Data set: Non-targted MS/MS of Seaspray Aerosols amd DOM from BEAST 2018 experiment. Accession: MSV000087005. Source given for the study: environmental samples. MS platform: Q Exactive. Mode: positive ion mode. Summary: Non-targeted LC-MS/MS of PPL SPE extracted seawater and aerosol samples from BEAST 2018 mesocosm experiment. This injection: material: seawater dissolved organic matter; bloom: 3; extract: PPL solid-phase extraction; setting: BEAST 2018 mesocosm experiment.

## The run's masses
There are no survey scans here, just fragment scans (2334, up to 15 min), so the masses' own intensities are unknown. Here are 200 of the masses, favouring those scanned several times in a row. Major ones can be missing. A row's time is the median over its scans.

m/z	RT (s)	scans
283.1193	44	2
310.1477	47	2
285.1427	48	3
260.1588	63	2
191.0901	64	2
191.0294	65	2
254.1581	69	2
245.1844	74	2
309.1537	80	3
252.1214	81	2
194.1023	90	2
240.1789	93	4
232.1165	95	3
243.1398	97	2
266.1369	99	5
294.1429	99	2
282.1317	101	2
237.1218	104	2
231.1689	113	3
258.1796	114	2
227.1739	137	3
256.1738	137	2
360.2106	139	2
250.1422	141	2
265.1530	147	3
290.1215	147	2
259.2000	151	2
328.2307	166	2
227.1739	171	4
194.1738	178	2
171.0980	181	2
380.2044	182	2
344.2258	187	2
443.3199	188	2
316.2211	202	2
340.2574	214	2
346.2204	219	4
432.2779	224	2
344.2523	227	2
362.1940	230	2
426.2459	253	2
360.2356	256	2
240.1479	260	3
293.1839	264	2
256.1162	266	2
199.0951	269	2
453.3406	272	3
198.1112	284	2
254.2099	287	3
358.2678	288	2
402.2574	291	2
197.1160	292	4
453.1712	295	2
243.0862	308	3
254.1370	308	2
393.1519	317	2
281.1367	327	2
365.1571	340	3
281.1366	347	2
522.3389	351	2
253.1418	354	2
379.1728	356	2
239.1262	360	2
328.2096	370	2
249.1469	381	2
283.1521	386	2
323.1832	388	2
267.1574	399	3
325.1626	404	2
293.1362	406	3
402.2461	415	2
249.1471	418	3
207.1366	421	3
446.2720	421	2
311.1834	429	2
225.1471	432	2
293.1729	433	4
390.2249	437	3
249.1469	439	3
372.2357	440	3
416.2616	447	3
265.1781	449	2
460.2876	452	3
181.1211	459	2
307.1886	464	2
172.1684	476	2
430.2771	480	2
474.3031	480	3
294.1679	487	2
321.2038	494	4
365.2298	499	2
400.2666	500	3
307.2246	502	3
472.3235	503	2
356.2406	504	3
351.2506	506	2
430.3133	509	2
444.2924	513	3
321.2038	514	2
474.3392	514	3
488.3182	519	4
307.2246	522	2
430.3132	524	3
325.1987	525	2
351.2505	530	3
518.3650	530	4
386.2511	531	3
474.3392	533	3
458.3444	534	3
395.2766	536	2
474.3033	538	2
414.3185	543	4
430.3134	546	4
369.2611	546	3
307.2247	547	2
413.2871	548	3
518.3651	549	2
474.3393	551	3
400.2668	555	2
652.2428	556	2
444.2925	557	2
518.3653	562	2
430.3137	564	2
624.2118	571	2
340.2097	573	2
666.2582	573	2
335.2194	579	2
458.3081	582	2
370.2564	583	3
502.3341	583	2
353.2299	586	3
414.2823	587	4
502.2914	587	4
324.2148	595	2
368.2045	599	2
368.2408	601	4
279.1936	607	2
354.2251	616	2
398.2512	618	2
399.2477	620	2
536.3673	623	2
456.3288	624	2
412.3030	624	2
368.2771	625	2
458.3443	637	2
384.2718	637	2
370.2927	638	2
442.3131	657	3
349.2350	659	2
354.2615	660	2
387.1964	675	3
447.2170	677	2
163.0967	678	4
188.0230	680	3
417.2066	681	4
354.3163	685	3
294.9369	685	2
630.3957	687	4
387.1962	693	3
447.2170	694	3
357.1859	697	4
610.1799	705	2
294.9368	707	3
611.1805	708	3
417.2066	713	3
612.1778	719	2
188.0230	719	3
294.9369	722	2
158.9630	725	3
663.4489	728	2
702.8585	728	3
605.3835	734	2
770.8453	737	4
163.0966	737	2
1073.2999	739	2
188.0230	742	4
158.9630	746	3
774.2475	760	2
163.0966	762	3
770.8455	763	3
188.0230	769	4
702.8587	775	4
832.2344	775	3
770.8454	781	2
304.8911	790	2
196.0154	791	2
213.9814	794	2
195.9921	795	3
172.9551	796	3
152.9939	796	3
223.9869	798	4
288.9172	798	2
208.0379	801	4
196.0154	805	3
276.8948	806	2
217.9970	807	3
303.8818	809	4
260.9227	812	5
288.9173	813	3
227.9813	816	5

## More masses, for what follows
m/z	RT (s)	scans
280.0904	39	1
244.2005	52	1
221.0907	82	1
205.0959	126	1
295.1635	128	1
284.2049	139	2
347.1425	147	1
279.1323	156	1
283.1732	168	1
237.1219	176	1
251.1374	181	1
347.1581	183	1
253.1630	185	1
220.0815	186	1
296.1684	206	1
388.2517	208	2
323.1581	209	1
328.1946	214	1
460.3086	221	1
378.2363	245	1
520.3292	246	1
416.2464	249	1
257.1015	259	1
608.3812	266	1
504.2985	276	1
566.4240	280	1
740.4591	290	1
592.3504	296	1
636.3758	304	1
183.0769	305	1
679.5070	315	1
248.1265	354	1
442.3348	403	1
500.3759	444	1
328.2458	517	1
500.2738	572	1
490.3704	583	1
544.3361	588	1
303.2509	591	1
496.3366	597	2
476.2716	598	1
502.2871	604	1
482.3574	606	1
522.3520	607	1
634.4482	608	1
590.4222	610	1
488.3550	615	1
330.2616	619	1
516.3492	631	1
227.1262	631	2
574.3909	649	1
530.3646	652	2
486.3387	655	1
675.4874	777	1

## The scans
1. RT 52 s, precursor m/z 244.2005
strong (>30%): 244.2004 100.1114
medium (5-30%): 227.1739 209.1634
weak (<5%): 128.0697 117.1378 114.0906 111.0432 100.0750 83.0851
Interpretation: Tentatively N'-(6-aminohexyl)hexanediamide, NCCCCCCNC(=O)CCCCC(N)=O (C12H25N3O2, [M+H]+). Estimated probability 0.52.
Structure candidates for C12H25N3O2 [M+H]+, most likely first:
N'-(6-aminohexyl)hexanediamide, NCCCCCCNC(=O)CCCCC(N)=O 0.52
something else 0.48
Assigned peaks:
100.1114 C6H14N+
117.1378 C6H17N2+
128.0697 C6H10NO2+
209.1634 C12H21N2O+ loss of H2O + NH3
227.1739 C12H23N2O2+ loss of NH3
244.2004 precursor

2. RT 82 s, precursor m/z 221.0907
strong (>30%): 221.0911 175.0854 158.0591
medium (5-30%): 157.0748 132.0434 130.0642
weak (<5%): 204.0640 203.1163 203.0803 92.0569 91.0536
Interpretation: Tentatively Oxindolylalanine, NC(CC1C(=O)Nc2ccccc21)C(=O)O (C11H12N2O3, [M+H]+). Estimated probability 0.64. Class: Indoles and derivatives.
Structure candidates for C11H12N2O3 [M+H]+, most likely first:
Oxindolylalanine, NC(CC1C(=O)Nc2ccccc21)C(=O)O 0.64
O=C(O)C1CC2c3ccccc3NOC2N1 0.04
2-(3-amino-2-oxo-3,4-dihydro-1H-quinolin-4-yl)acetic acid, NC1C(=O)Nc2ccccc2C1CC(=O)O 0.04
O=C(O)C1CC2(O)c3ccccc3NC2N1 0.03
something else 0.25
Assigned peaks:
130.0642 C9H8N+ loss of C2H5NO3
132.0434 C8H6NO+ loss of C3H7NO2
157.0748 C10H9N2+ loss of CH2O2 + H2O
158.0591 C10H8NO+ loss of CH5NO2
175.0854 C10H11N2O+ loss of CH2O2
221.0911 precursor

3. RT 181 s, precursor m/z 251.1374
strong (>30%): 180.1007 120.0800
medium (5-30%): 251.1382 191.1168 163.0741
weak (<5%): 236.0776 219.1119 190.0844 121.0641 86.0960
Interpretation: Tentatively COC(=O)C(Cc1ccccc1)NC(=O)C(C)N or a related isomer (C13H18N2O3, [M+H]+). Estimated probability 0.64. Class: Carboxylic acids and derivatives.
Assigned peaks:
120.0800 C8H10N+
163.0741 C10H11O2+ loss of C3H8N2O
180.1007 C10H14NO2+ loss of C3H5NO
191.1168 C11H15N2O+ loss of C2H4O2
251.1382 precursor

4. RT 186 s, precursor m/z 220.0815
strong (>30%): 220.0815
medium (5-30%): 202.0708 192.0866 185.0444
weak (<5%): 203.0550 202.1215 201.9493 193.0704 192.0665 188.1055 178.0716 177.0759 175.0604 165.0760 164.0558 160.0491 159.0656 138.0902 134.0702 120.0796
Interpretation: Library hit: C(C)C(=O)c1cnc2[nH]c(N)nc(=O)c2n1; C9H9N5O2; [M+H]+.
Assigned peaks:
134.0702 C7H8N3+ loss of C2H2N2O2
159.0656 C8H7N4+ loss of CH3NO2
160.0491 C8H6N3O+ loss of CH4N2O
164.0558 C6H6N5O+ from *c1cnc2[nH]c(N)nc(=O)c2n1
165.0760 C7H9N4O+ loss of C2HNO
175.0604 C8H7N4O+ loss of CH3NO
177.0759 C8H9N4O+ loss of HNCO
178.0716 C7H8N5O+ loss of C2H2O
185.0444 C9H5N4O+ loss of H2O + NH3
192.0866 C8H10N5O+ loss of CO
193.0704 C8H9N4O2+ loss of HCN
202.0708 C9H8N5O+ loss of H2O
203.0550 C9H7N4O2+ loss of NH3
220.0815 precursor

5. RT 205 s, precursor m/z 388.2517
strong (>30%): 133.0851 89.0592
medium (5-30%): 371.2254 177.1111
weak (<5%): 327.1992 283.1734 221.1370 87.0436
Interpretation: [M+NH4]+ of C16H34O9: Octaethylene glycol, OCCOCCOCCOCCOCCOCCOCCOCCO. Estimated probability 0.91. Class: Organooxygen compounds.
Structure candidates for C16H34O9 [M+NH4]+, most likely first:
Octaethylene glycol, OCCOCCOCCOCCOCCOCCOCCOCCO 0.91
something else 0.09
Assigned peaks:
89.0592 C4H9O2+ from *CCOCCO
133.0851 C6H13O3+ from *CCOCCOCCO
177.1111 C8H17O4+ from *CCOCCOCCOCCO
371.2254 C16H35O9+ loss of NH3

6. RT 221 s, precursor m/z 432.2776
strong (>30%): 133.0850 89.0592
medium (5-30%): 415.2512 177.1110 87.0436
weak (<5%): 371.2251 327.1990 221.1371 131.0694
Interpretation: Likely Nonaethylene glycol, OCCOCCOCCOCCOCCOCCOCCOCCOCCO (C18H38O10, [M+NH4]+). Estimated probability 0.88. Class: Organooxygen compounds.
Structure candidates for C18H38O10 [M+NH4]+, most likely first:
Nonaethylene glycol, OCCOCCOCCOCCOCCOCCOCCOCCOCCO 0.88
something else 0.12
Assigned peaks:
87.0436 C4H7O2+
89.0592 C4H9O2+ from *CCOCCO
133.0850 C6H13O3+ from *CCOCCOCCO
177.1110 C8H17O4+ from *CCOCCOCCOCCO
415.2512 C18H39O10+ loss of NH3

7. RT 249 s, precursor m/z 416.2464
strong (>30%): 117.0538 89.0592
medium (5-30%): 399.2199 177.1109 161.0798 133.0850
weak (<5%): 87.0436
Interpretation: Tentatively COC(=O)COCCOCCOCCOCCOCCOCCOCCO or a related isomer (C17H34O10, [M+NH4]+). Estimated probability 0.52. Class: Carboxylic acids and derivatives.
Structure candidates for C17H34O10 [M+NH4]+, most likely first:
COC(=O)COCCOCCOCCOCCOCCOCCOCCO 0.38
something else 0.62
Assigned peaks:
89.0592 C4H9O2+
117.0538 C5H9O3+
133.0850 C6H13O3+
161.0798 C7H13O4+
177.1109 C8H17O4+
399.2199 C17H35O10+ loss of NH3

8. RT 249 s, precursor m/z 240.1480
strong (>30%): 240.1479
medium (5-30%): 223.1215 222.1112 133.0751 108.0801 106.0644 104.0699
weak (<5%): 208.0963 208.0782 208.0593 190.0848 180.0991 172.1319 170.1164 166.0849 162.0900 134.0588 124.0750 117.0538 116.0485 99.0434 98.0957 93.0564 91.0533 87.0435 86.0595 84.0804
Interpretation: Ditolylguanidine, Cc1ccccc1N=C(N)Nc1ccccc1C or a close isomer (C15H17N3, [M+H]+). Estimated probability 0.93.
Structure candidates for C15H17N3 [M+H]+, most likely first:
Ditolylguanidine, Cc1ccccc1N=C(N)Nc1ccccc1C 0.41
something else 0.59
Assigned peaks:
91.0533 C7H7+
106.0644 C7H8N+
108.0801 C7H10N+
116.0485 C8H6N+
133.0751 C8H9N2+
223.1215 C15H15N2+ loss of NH3
240.1479 precursor

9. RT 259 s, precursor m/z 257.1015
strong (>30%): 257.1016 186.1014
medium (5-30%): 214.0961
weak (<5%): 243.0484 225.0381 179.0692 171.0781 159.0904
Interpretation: Likely Lumiflavin, Cc1cc2nc3c(O)nc(=O)nc-3n(C)c2cc1C (C13H12N4O2, [M+H]+). Estimated probability 0.81. Class: Pteridines and derivatives.
Structure candidates for C13H12N4O2 [M+H]+, most likely first:
Lumiflavin, Cc1cc2nc3c(O)nc(=O)nc-3n(C)c2cc1C 0.81
something else 0.19
Assigned peaks:
186.1014 C11H12N3+ loss of C2HNO2
214.0961 C12H12N3O+ loss of HNCO
257.1016 precursor

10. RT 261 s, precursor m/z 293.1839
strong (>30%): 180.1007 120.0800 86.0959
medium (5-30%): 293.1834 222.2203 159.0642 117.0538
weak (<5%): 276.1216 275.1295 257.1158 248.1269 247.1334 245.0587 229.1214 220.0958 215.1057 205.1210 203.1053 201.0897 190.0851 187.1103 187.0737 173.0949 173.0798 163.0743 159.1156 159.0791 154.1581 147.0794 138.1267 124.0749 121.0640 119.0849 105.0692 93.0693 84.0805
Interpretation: Tentatively COC(=O)C(Cc1ccccc1)NC(=O)C(N)CC(C)C or a related isomer (C16H24N2O3, [M+H]+). Estimated probability 0.52. Class: Carboxylic acids and derivatives.
Structure candidates for C16H24N2O3 [M+H]+, most likely first:
COC(=O)C(Cc1ccccc1)NC(=O)C(N)CC(C)C 0.39
something else 0.61
Assigned peaks:
86.0959 C5H12N+
117.0538 C5H9O3+
120.0800 C8H10N+
180.1007 C10H14NO2+
190.0851 C11H12NO2+
293.1834 precursor

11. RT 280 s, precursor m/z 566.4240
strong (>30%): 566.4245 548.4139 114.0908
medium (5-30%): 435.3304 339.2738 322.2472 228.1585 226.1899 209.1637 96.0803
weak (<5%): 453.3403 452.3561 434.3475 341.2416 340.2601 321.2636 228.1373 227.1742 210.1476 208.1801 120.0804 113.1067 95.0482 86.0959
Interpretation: Tentatively O=C1CCCCCNC(=O)CCCCCNC(=O)CCCCCNC(=O)CCCCCNC(=O)CCCCCN1 (C30H55N5O5, [M+H]+). Estimated probability 0.58.
Structure candidates for C30H55N5O5 [M+H]+, most likely first:
O=C1CCCCCNC(=O)CCCCCNC(=O)CCCCCNC(=O)CCCCCNC(=O)CCCCCN1 0.58
something else 0.42
Assigned peaks:
96.0803 C6H10N+
113.1067 C6H13N2+
114.0908 C6H12NO+
208.1801 C12H22N3+
209.1637 C12H21N2O+
226.1899 C12H24N3O+
227.1742 C12H23N2O2+
228.1585 C12H22NO3+
321.2636 C18H33N4O+
322.2472 C18H32N3O2+
339.2738 C18H35N4O2+
341.2416 C18H33N2O4+
435.3304 C24H43N4O3+
452.3561 C24H46N5O3+
453.3403 C24H45N4O4+
548.4139 C30H54N5O4+ loss of H2O
566.4245 precursor

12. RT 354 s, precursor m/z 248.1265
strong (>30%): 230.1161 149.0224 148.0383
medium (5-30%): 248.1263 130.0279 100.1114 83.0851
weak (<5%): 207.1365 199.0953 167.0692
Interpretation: Likely 2-(cyclohexylcarbamoyl)benzoic acid, O=C(O)c1ccccc1C(=O)NC1CCCCC1 (C14H17NO3, [M+H]+). Estimated probability 0.76. Class: Benzene and substituted derivatives.
Structure candidates for C14H17NO3 [M+H]+, most likely first:
2-(cyclohexylcarbamoyl)benzoic acid, O=C(O)c1ccccc1C(=O)NC1CCCCC1 0.76
something else 0.24
Assigned peaks:
83.0851 C6H11+ from *C1CCCCC1
100.1114 C6H14N+ from *NC1CCCCC1
148.0383 C8H6NO2+
149.0224 C8H5O3+ from *C(=O)c1ccccc1C(=O)O
230.1161 C14H16NO2+ loss of H2O
248.1263 precursor

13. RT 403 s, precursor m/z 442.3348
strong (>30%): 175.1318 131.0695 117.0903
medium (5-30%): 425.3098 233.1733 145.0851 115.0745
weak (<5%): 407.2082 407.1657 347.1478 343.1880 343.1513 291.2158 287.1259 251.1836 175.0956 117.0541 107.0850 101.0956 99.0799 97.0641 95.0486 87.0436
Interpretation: Likely PPG (7), CC(O)COC(C)COC(C)COC(C)COC(C)COC(C)COC(C)CO (C21H44O8, [M+NH4]+). Estimated probability 0.72. Class: Organooxygen compounds.
Structure candidates for C21H44O8 [M+NH4]+, most likely first:
PPG (7), CC(O)COC(C)COC(C)COC(C)COC(C)COC(C)COC(C)CO 0.72
CC(O)COCC(C)OCC(C)OCC(C)OCC(C)OCC(C)OCC(C)O 0.04
something else 0.24
Assigned peaks:
99.0799 C6H11O+
115.0745 C6H11O2+
117.0903 C6H13O2+
131.0695 C6H11O3+
145.0851 C7H13O3+
175.1318 C9H19O3+
233.1733 C12H25O4+
251.1836 C12H27O5+

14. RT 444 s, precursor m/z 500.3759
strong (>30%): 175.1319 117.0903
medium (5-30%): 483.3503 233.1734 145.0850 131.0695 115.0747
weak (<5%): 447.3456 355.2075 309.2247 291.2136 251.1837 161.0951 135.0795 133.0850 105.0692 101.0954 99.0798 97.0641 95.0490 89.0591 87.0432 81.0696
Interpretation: Likely PPG (8), CC(O)COC(C)COC(C)COC(C)COC(C)COC(C)COC(C)COC(C)CO (C24H50O9, [M+NH4]+). Estimated probability 0.75. Class: Organooxygen compounds.
Structure candidates for C24H50O9 [M+NH4]+, most likely first:
PPG (8), CC(O)COC(C)COC(C)COC(C)COC(C)COC(C)COC(C)COC(C)CO 0.75
OCCCOCCCOCCCOCCCOCCCOCCCOCCCOCCCO 0.05
CC(O)COC(C)COC(C)COC(C)COCC(C)OCC(C)OCC(C)OCC(C)O 0.04
something else 0.16
Assigned peaks:
101.0954 C6H13O+
115.0747 C6H11O2+
117.0903 C6H13O2+
131.0695 C6H11O3+
145.0850 C7H13O3+
175.1319 C9H19O3+
233.1734 C12H25O4+
483.3503 C24H51O9+ loss of NH3

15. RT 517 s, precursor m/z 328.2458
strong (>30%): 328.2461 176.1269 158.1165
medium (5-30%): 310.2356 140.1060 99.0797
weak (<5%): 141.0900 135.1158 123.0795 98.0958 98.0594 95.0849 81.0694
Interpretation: [M+H]+ of C18H33NO4; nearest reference CC(C)CC1NC(=O)CCCCCCCC(C)OC(=O)CC1O, or a close isomer.
Assigned peaks:
123.0795 C8H11O+
135.1158 C10H15+
140.1060 C8H14NO+
158.1165 C8H16NO2+
176.1269 C8H18NO3+
310.2356 C18H32NO3+ loss of H2O
328.2461 precursor

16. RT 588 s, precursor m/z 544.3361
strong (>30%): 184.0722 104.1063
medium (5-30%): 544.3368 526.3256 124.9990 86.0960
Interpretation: [M+H]+ of LPC 20:4, C28H50NO7P (rule-based lipid annotation).
Assigned peaks:
86.0960 C5H12N+
104.1063 C5H14NO+
124.9990 C2H6O4P+
184.0722 C5H15NO4P+
526.3256 C28H49NO6P+ loss of H2O
544.3368 precursor

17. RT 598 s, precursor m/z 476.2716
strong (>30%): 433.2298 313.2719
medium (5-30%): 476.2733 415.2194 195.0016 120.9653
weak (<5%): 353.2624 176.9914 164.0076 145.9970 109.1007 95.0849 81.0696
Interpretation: Lipid LPE 16:0 (C21H44NO7P, [M+Na]+), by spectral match. (lysophosphatidylethanolamine).
Assigned peaks:
95.0849 C7H11+
145.9970 C2H6NNaO3P+
164.0076 C2H8NNaO4P+
176.9914 C3H7NaO5P+
195.0016 C3H9NaO6P+
313.2719 C19H37O3+
415.2194 C19H37NaO6P+ loss of C2H7NO
433.2298 C19H39NaO7P+ loss of C2H5N
476.2733 precursor

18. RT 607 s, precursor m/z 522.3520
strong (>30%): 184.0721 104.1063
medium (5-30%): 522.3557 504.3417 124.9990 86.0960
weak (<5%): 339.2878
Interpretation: lysophosphatidylcholine; LPC 18:1; C26H52NO7P; [M+H]+.
Assigned peaks:
86.0960 C5H12N+
104.1063 C5H14NO+
124.9990 C2H6O4P+
184.0721 C5H15NO4P+
504.3417 C26H51NO6P+ loss of H2O
522.3557 precursor

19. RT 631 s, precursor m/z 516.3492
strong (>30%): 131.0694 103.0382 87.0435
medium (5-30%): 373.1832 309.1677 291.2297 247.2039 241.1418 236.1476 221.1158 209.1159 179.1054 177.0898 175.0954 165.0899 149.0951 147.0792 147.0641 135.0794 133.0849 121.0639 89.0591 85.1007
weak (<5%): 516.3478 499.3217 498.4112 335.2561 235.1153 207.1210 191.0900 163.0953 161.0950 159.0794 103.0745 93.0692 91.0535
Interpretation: Tentatively CCCCCCCCCc1ccc(OCCOCCOCCOCCOCCOCC(=O)O)cc1 or a related isomer (C27H46O8, [M+NH4]+). Estimated probability 0.52.
Structure candidates for C27H46O8 [M+NH4]+, most likely first:
CCCCCCCCCc1ccc(OCCOCCOCCOCCOCCOCC(=O)O)cc1 0.42
CCC(C)CCC(CC)c1ccc(OCCOCCOCCOCCOCCOCC(=O)O)cc1 0.08
something else 0.50
Assigned peaks:
85.1007 C6H13+
87.0435 C4H7O2+
103.0382 C4H7O3+
121.0639 C8H9O+
131.0694 C6H11O3+
135.0794 C9H11O+
147.0641 C6H11O4+
147.0792 C10H11O+
149.0951 C10H13O+
165.0899 C10H13O2+
175.0954 C8H15O4+
177.0898 C11H13O2+
179.1054 C11H15O2+
191.0900 C8H15O5+
209.1159 C12H17O3+
221.1158 C13H17O3+
235.1153 C10H19O6+
236.1476 C10H22NO5+
241.1418 C13H21O4+
247.2039 C17H27O+
291.2297 C19H31O2+
373.1832 C18H29O8+
516.3478 precursor

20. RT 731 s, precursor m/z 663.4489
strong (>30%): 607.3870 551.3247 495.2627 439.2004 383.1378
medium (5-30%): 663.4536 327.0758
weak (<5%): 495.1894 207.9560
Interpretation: C42H63O4P, seen as [M+H]+. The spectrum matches Tris(2,4-di-tert-butylphenyl)phosphate, CC(C)(C)c1ccc(OP(=O)(Oc2ccc(C(C)(C)C)cc2C(C)(C)C)Oc2ccc(C(C)(C)C)cc2C(C)(C)C)c(C(C)(C)C)c1 (MSI level 2). Belongs to Organic acids and derivatives > Organic phosphoric acids and derivatives.
Assigned peaks:
383.1378 C22H24O4P+
439.2004 C26H32O4P+
495.2627 C30H40O4P+
551.3247 C34H48O4P+
607.3870 C38H56O4P+ loss of C4H8
663.4536 precursor

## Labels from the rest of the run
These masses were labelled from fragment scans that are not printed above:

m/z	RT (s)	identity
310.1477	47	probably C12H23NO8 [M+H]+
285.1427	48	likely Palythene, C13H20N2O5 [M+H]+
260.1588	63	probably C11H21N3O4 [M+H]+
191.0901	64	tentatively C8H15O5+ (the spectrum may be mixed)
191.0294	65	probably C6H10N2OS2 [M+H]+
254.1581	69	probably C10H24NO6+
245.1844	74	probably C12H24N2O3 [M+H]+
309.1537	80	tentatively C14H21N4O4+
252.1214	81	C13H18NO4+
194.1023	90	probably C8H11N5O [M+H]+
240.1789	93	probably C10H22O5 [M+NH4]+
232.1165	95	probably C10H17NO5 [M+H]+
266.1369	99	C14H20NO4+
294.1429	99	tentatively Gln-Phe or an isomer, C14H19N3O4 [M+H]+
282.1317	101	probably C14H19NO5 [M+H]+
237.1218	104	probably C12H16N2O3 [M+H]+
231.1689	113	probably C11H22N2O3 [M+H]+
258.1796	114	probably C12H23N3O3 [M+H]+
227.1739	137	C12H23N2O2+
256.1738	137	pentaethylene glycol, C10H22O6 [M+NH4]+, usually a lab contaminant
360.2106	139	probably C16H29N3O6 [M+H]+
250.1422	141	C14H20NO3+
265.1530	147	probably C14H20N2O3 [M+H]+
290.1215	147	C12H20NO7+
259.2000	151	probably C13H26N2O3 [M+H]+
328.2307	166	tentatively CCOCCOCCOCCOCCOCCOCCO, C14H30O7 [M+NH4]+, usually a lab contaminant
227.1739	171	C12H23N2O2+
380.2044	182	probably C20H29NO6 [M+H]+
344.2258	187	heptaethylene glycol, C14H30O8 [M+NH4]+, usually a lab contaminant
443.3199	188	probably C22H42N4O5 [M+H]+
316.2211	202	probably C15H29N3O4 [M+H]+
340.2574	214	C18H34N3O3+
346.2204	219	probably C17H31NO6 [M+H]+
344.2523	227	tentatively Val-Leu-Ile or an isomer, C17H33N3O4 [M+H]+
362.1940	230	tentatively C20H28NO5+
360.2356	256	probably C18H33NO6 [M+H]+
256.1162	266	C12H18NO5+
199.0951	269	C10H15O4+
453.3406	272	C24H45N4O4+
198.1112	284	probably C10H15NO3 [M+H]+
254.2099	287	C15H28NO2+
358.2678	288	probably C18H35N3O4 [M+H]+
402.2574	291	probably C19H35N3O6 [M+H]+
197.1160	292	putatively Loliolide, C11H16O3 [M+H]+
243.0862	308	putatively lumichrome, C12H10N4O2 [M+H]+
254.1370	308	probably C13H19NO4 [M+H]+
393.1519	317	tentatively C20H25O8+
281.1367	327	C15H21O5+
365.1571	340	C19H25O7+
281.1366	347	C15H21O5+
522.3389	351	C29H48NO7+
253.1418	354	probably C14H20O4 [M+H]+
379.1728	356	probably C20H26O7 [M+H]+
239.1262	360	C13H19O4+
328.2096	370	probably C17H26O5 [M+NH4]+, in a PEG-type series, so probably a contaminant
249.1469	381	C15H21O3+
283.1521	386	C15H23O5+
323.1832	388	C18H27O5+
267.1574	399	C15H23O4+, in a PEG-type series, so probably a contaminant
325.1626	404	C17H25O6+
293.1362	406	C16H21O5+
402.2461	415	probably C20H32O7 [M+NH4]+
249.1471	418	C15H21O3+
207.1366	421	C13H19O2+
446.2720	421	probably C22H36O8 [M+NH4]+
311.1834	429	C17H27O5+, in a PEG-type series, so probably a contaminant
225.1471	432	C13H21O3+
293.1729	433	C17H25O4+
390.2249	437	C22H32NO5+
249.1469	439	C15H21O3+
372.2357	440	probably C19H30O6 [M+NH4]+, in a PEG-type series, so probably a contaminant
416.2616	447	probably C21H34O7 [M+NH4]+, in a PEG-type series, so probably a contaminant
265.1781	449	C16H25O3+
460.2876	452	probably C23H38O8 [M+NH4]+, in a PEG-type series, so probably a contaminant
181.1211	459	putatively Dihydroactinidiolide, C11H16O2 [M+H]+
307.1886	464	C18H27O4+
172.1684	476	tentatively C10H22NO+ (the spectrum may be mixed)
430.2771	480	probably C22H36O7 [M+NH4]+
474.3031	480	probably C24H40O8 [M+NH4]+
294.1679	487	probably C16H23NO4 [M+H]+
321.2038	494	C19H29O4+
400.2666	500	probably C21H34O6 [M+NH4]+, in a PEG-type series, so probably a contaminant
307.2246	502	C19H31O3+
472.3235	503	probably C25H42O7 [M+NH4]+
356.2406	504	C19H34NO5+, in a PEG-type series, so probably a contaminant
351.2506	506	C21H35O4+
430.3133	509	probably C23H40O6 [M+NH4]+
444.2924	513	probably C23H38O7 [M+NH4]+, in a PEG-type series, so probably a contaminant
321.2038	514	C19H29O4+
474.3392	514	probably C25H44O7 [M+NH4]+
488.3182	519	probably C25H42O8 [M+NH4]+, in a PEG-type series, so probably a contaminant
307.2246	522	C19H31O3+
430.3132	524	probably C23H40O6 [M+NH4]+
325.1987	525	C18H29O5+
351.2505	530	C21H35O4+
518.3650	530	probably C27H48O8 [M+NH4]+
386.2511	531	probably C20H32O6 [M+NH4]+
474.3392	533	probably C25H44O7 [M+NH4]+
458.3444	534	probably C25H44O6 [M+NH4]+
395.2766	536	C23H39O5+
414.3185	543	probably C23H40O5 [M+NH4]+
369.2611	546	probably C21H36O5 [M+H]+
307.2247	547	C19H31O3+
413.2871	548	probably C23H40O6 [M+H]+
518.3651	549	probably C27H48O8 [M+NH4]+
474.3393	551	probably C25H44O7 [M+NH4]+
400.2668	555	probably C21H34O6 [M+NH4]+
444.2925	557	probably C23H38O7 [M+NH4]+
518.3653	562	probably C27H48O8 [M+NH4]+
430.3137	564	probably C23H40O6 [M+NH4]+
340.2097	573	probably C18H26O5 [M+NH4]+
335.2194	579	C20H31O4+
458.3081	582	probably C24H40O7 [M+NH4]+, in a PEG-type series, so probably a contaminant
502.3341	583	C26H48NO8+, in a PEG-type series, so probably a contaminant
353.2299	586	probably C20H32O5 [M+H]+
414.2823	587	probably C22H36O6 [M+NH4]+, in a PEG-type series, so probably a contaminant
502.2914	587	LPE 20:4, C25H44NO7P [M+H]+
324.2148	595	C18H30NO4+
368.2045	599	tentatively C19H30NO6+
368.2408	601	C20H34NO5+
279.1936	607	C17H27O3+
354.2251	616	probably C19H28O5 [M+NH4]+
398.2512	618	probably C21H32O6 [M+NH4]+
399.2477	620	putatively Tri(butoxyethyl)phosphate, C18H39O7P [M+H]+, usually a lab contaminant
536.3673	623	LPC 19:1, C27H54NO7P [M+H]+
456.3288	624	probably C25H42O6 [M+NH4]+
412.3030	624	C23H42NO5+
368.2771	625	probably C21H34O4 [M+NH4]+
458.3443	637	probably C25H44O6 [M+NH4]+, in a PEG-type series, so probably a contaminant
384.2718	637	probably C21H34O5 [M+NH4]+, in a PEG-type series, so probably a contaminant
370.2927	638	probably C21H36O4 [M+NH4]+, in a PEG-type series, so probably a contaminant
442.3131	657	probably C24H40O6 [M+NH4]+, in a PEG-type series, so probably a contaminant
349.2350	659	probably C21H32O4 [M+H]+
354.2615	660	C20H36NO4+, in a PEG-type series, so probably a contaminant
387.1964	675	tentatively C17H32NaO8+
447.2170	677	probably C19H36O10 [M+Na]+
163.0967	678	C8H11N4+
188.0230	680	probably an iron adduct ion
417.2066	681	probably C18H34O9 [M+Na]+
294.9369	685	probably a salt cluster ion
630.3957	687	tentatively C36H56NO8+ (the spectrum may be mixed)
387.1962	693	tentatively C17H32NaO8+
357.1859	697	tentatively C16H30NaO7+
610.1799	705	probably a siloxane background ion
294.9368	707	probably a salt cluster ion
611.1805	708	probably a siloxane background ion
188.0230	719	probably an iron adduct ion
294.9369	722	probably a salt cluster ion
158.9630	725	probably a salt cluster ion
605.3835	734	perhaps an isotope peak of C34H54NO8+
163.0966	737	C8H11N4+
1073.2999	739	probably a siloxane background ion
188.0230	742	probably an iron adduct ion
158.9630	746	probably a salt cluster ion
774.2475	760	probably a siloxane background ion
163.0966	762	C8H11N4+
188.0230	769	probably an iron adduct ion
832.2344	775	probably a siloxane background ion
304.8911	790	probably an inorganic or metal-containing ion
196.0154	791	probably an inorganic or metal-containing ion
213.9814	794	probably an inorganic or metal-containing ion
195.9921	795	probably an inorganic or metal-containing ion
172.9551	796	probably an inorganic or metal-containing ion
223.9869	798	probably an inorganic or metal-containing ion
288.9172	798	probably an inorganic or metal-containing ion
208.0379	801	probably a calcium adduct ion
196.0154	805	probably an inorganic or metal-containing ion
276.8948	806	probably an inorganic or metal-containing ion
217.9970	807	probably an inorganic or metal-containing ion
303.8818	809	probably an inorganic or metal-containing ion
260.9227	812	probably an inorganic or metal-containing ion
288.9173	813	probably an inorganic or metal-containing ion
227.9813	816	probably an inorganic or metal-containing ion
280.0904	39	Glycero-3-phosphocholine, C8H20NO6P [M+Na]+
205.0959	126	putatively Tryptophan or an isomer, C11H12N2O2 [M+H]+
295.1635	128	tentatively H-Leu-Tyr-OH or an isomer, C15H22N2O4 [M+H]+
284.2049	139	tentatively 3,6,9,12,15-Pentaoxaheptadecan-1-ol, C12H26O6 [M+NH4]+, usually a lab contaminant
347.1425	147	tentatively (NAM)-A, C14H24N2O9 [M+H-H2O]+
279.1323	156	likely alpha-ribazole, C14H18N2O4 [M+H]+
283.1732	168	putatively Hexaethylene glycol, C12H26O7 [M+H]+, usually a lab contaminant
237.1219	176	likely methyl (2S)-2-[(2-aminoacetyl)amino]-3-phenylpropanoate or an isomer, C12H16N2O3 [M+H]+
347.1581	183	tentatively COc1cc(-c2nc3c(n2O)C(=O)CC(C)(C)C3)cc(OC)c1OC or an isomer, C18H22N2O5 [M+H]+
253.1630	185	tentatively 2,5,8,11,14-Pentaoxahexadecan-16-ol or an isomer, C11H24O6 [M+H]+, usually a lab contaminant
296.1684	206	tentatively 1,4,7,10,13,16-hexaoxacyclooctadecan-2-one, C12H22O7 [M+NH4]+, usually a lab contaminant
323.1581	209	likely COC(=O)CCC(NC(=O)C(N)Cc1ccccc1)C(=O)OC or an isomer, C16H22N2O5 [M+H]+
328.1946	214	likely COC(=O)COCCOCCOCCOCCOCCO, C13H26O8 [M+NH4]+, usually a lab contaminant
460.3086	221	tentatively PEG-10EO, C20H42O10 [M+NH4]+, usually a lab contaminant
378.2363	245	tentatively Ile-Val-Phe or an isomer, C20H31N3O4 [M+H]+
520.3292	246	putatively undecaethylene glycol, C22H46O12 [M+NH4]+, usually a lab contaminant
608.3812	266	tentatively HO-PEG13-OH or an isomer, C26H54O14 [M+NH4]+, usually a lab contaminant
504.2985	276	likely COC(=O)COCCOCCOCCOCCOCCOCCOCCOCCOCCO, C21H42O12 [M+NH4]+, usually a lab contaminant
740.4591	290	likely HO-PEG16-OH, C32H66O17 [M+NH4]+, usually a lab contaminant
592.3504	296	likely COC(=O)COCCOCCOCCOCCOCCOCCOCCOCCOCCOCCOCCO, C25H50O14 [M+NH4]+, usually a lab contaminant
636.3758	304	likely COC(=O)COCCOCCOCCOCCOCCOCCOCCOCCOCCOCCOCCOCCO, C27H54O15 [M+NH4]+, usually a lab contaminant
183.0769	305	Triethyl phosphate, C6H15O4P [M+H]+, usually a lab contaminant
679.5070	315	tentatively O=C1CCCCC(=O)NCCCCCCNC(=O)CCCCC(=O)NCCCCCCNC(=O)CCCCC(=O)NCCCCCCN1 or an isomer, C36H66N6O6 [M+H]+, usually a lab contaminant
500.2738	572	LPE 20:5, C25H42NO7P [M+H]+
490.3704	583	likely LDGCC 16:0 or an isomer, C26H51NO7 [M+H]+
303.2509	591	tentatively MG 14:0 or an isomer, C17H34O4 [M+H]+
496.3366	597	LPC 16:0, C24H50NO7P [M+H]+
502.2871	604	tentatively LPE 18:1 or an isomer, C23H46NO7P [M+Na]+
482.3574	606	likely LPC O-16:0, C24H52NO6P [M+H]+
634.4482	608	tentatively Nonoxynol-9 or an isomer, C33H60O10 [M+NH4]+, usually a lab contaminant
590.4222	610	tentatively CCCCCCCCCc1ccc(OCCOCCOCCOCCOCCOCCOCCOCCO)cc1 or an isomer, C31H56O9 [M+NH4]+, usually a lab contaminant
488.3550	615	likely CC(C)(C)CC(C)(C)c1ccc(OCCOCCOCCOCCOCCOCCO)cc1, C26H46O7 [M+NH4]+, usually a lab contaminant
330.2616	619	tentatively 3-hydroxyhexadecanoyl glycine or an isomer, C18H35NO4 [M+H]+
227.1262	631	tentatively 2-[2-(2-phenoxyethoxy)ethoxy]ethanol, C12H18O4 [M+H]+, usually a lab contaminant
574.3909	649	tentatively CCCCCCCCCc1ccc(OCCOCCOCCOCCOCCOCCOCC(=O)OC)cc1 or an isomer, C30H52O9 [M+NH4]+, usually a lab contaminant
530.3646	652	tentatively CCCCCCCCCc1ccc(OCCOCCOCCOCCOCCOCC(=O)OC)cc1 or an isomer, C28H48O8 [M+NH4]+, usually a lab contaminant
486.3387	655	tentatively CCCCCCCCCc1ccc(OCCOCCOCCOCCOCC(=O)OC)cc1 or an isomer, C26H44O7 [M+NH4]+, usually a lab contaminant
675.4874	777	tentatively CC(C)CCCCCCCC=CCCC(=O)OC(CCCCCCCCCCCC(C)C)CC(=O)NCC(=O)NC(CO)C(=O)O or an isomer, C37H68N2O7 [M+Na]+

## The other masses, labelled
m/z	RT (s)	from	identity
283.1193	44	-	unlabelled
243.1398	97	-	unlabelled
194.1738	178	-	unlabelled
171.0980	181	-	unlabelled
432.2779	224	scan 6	likely Nonaethylene glycol, C18H38O10 [M+NH4]+, usually a lab contaminant
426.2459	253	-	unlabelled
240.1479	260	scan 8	Ditolylguanidine or an isomer, C15H17N3 [M+H]+, usually a lab contaminant
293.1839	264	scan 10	tentatively COC(=O)C(Cc1ccccc1)NC(=O)C(N)CC(C)C or an isomer, C16H24N2O3 [M+H]+
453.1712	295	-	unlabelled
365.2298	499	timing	probably [M+H-H2O]+ of the molecule that gives 400.2666 (C21H34O6), in a PEG-type series, so probably a contaminant
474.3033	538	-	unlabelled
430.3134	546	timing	probably [M+NH4]+ of the molecule that gives 413.2871 (C23H40O6)
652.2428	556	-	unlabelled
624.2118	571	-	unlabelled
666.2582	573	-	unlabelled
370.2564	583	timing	probably [M+NH4]+ of the molecule that gives 353.2299 (C20H32O5)
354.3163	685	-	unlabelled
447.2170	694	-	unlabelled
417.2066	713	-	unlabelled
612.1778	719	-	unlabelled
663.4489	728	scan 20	putatively Tris(2,4-di-tert-butylphenyl)phosphate, C42H63O4P [M+H]+, usually a lab contaminant
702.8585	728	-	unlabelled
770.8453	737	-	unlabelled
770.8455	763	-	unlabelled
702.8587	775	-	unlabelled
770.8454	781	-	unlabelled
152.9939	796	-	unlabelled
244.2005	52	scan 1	tentatively N'-(6-aminohexyl)hexanediamide, C12H25N3O2 [M+H]+, usually a lab contaminant
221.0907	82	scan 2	tentatively Oxindolylalanine, C11H12N2O3 [M+H]+
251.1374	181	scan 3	tentatively COC(=O)C(Cc1ccccc1)NC(=O)C(C)N or an isomer, C13H18N2O3 [M+H]+
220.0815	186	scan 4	putatively CCC(=O)c1cnc2[nH]c(N)nc(=O)c2n1, C9H9N5O2 [M+H]+
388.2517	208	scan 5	Octaethylene glycol, C16H34O9 [M+NH4]+, usually a lab contaminant
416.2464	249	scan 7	tentatively COC(=O)COCCOCCOCCOCCOCCOCCOCCO or an isomer, C17H34O10 [M+NH4]+, usually a lab contaminant
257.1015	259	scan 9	likely Lumiflavin, C13H12N4O2 [M+H]+
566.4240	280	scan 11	tentatively O=C1CCCCCNC(=O)CCCCCNC(=O)CCCCCNC(=O)CCCCCNC(=O)CCCCCN1, C30H55N5O5 [M+H]+, usually a lab contaminant
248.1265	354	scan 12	likely 2-(cyclohexylcarbamoyl)benzoic acid, C14H17NO3 [M+H]+
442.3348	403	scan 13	likely PPG (7), C21H44O8 [M+NH4]+, usually a lab contaminant
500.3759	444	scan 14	likely PPG (8), C24H50O9 [M+NH4]+, usually a lab contaminant
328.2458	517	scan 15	tentatively CC(C)CC1NC(=O)CCCCCCCC(C)OC(=O)CC1O or an isomer, C18H33NO4 [M+H]+
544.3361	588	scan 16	LPC 20:4, C28H50NO7P [M+H]+
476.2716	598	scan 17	putatively LPE 16:0, C21H44NO7P [M+Na]+
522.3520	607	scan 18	LPC 18:1, C26H52NO7P [M+H]+
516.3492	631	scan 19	tentatively CCCCCCCCCc1ccc(OCCOCCOCCOCCOCCOCC(=O)O)cc1 or an isomer, C27H46O8 [M+NH4]+, usually a lab contaminant

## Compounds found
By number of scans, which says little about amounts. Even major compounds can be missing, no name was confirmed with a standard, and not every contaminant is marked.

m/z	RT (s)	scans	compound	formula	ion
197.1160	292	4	putatively Loliolide	C11H16O3	[M+H]+
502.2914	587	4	LPE 20:4	C25H44NO7P	[M+H]+
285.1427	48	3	likely Palythene	C13H20N2O5	[M+H]+
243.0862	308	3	putatively lumichrome	C12H10N4O2	[M+H]+
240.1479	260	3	Ditolylguanidine or an isomer, usually a lab contaminant	C15H17N3	[M+H]+
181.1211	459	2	putatively Dihydroactinidiolide	C11H16O2	[M+H]+
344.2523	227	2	tentatively Val-Leu-Ile or an isomer	C17H33N3O4	[M+H]+
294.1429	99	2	tentatively Gln-Phe or an isomer	C14H19N3O4	[M+H]+
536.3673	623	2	LPC 19:1	C27H54NO7P	[M+H]+
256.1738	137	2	pentaethylene glycol, usually a lab contaminant	C10H22O6	[M+NH4]+
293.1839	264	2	tentatively COC(=O)C(Cc1ccccc1)NC(=O)C(N)CC(C)C or an isomer	C16H24N2O3	[M+H]+
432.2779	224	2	likely Nonaethylene glycol, usually a lab contaminant	C18H38O10	[M+NH4]+
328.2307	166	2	tentatively CCOCCOCCOCCOCCOCCOCCO, usually a lab contaminant	C14H30O7	[M+NH4]+
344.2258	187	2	heptaethylene glycol, usually a lab contaminant	C14H30O8	[M+NH4]+
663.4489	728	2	putatively Tris(2,4-di-tert-butylphenyl)phosphate, usually a lab contaminant	C42H63O4P	[M+H]+
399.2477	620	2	putatively Tri(butoxyethyl)phosphate, usually a lab contaminant	C18H39O7P	[M+H]+
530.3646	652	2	tentatively CCCCCCCCCc1ccc(OCCOCCOCCOCCOCCOCC(=O)OC)cc1 or an isomer, usually a lab contaminant	C28H48O8	[M+NH4]+
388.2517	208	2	Octaethylene glycol, usually a lab contaminant	C16H34O9	[M+NH4]+
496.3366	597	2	LPC 16:0	C24H50NO7P	[M+H]+
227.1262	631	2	tentatively 2-[2-(2-phenoxyethoxy)ethoxy]ethanol, usually a lab contaminant	C12H18O4	[M+H]+
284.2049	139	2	tentatively 3,6,9,12,15-Pentaoxaheptadecan-1-ol, usually a lab contaminant	C12H26O6	[M+NH4]+
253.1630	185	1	tentatively 2,5,8,11,14-Pentaoxahexadecan-16-ol or an isomer, usually a lab contaminant	C11H24O6	[M+H]+
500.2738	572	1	LPE 20:5	C25H42NO7P	[M+H]+
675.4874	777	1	tentatively CC(C)CCCCCCCC=CCCC(=O)OC(CCCCCCCCCCCC(C)C)CC(=O)NCC(=O)NC(CO)C(=O)O or an isomer	C37H68N2O7	[M+Na]+
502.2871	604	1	tentatively LPE 18:1 or an isomer	C23H46NO7P	[M+Na]+
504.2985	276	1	likely COC(=O)COCCOCCOCCOCCOCCOCCOCCOCCOCCO, usually a lab contaminant	C21H42O12	[M+NH4]+
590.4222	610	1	tentatively CCCCCCCCCc1ccc(OCCOCCOCCOCCOCCOCCOCCOCCO)cc1 or an isomer, usually a lab contaminant	C31H56O9	[M+NH4]+
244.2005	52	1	tentatively N'-(6-aminohexyl)hexanediamide, usually a lab contaminant	C12H25N3O2	[M+H]+
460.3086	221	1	tentatively PEG-10EO, usually a lab contaminant	C20H42O10	[M+NH4]+
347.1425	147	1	tentatively (NAM)-A	C14H24N2O9	[M+H-H2O]+
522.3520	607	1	LPC 18:1	C26H52NO7P	[M+H]+
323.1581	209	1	likely COC(=O)CCC(NC(=O)C(N)Cc1ccccc1)C(=O)OC or an isomer	C16H22N2O5	[M+H]+
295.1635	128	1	tentatively H-Leu-Tyr-OH or an isomer	C15H22N2O4	[M+H]+
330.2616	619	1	tentatively 3-hydroxyhexadecanoyl glycine or an isomer	C18H35NO4	[M+H]+
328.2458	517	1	tentatively CC(C)CC1NC(=O)CCCCCCCC(C)OC(=O)CC1O or an isomer	C18H33NO4	[M+H]+
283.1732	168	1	putatively Hexaethylene glycol, usually a lab contaminant	C12H26O7	[M+H]+
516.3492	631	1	tentatively CCCCCCCCCc1ccc(OCCOCCOCCOCCOCCOCC(=O)O)cc1 or an isomer, usually a lab contaminant	C27H46O8	[M+NH4]+
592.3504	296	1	likely COC(=O)COCCOCCOCCOCCOCCOCCOCCOCCOCCOCCOCCO, usually a lab contaminant	C25H50O14	[M+NH4]+
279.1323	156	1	likely alpha-ribazole	C14H18N2O4	[M+H]+
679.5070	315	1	tentatively O=C1CCCCC(=O)NCCCCCCNC(=O)CCCCC(=O)NCCCCCCNC(=O)CCCCC(=O)NCCCCCCN1 or an isomer, usually a lab contaminant	C36H66N6O6	[M+H]+
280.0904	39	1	Glycero-3-phosphocholine	C8H20NO6P	[M+Na]+
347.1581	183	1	tentatively COc1cc(-c2nc3c(n2O)C(=O)CC(C)(C)C3)cc(OC)c1OC or an isomer	C18H22N2O5	[M+H]+
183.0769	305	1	Triethyl phosphate, usually a lab contaminant	C6H15O4P	[M+H]+
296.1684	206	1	tentatively 1,4,7,10,13,16-hexaoxacyclooctadecan-2-one, usually a lab contaminant	C12H22O7	[M+NH4]+
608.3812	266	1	tentatively HO-PEG13-OH or an isomer, usually a lab contaminant	C26H54O14	[M+NH4]+
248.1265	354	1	likely 2-(cyclohexylcarbamoyl)benzoic acid	C14H17NO3	[M+H]+
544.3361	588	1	LPC 20:4	C28H50NO7P	[M+H]+
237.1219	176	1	likely methyl (2S)-2-[(2-aminoacetyl)amino]-3-phenylpropanoate or an isomer	C12H16N2O3	[M+H]+
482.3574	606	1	likely LPC O-16:0	C24H52NO6P	[M+H]+
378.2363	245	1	tentatively Ile-Val-Phe or an isomer	C20H31N3O4	[M+H]+
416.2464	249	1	tentatively COC(=O)COCCOCCOCCOCCOCCOCCOCCO or an isomer, usually a lab contaminant	C17H34O10	[M+NH4]+
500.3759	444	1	likely PPG (8), usually a lab contaminant	C24H50O9	[M+NH4]+
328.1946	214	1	likely COC(=O)COCCOCCOCCOCCOCCO, usually a lab contaminant	C13H26O8	[M+NH4]+
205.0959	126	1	putatively Tryptophan or an isomer	C11H12N2O2	[M+H]+
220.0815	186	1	putatively CCC(=O)c1cnc2[nH]c(N)nc(=O)c2n1	C9H9N5O2	[M+H]+
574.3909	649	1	tentatively CCCCCCCCCc1ccc(OCCOCCOCCOCCOCCOCCOCC(=O)OC)cc1 or an isomer, usually a lab contaminant	C30H52O9	[M+NH4]+
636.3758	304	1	likely COC(=O)COCCOCCOCCOCCOCCOCCOCCOCCOCCOCCOCCOCCO, usually a lab contaminant	C27H54O15	[M+NH4]+
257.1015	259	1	likely Lumiflavin	C13H12N4O2	[M+H]+
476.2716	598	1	putatively LPE 16:0	C21H44NO7P	[M+Na]+
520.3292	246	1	putatively undecaethylene glycol, usually a lab contaminant	C22H46O12	[M+NH4]+
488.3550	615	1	likely CC(C)(C)CC(C)(C)c1ccc(OCCOCCOCCOCCOCCOCCO)cc1, usually a lab contaminant	C26H46O7	[M+NH4]+
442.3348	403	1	likely PPG (7), usually a lab contaminant	C21H44O8	[M+NH4]+
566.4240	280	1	tentatively O=C1CCCCCNC(=O)CCCCCNC(=O)CCCCCNC(=O)CCCCCNC(=O)CCCCCN1, usually a lab contaminant	C30H55N5O5	[M+H]+
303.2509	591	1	tentatively MG 14:0 or an isomer	C17H34O4	[M+H]+
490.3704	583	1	likely LDGCC 16:0 or an isomer	C26H51NO7	[M+H]+
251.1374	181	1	tentatively COC(=O)C(Cc1ccccc1)NC(=O)C(C)N or an isomer	C13H18N2O3	[M+H]+
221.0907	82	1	tentatively Oxindolylalanine	C11H12N2O3	[M+H]+
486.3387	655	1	tentatively CCCCCCCCCc1ccc(OCCOCCOCCOCCOCC(=O)OC)cc1 or an isomer, usually a lab contaminant	C26H44O7	[M+NH4]+
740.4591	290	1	likely HO-PEG16-OH, usually a lab contaminant	C32H66O17	[M+NH4]+
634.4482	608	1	tentatively Nonoxynol-9 or an isomer, usually a lab contaminant	C33H60O10	[M+NH4]+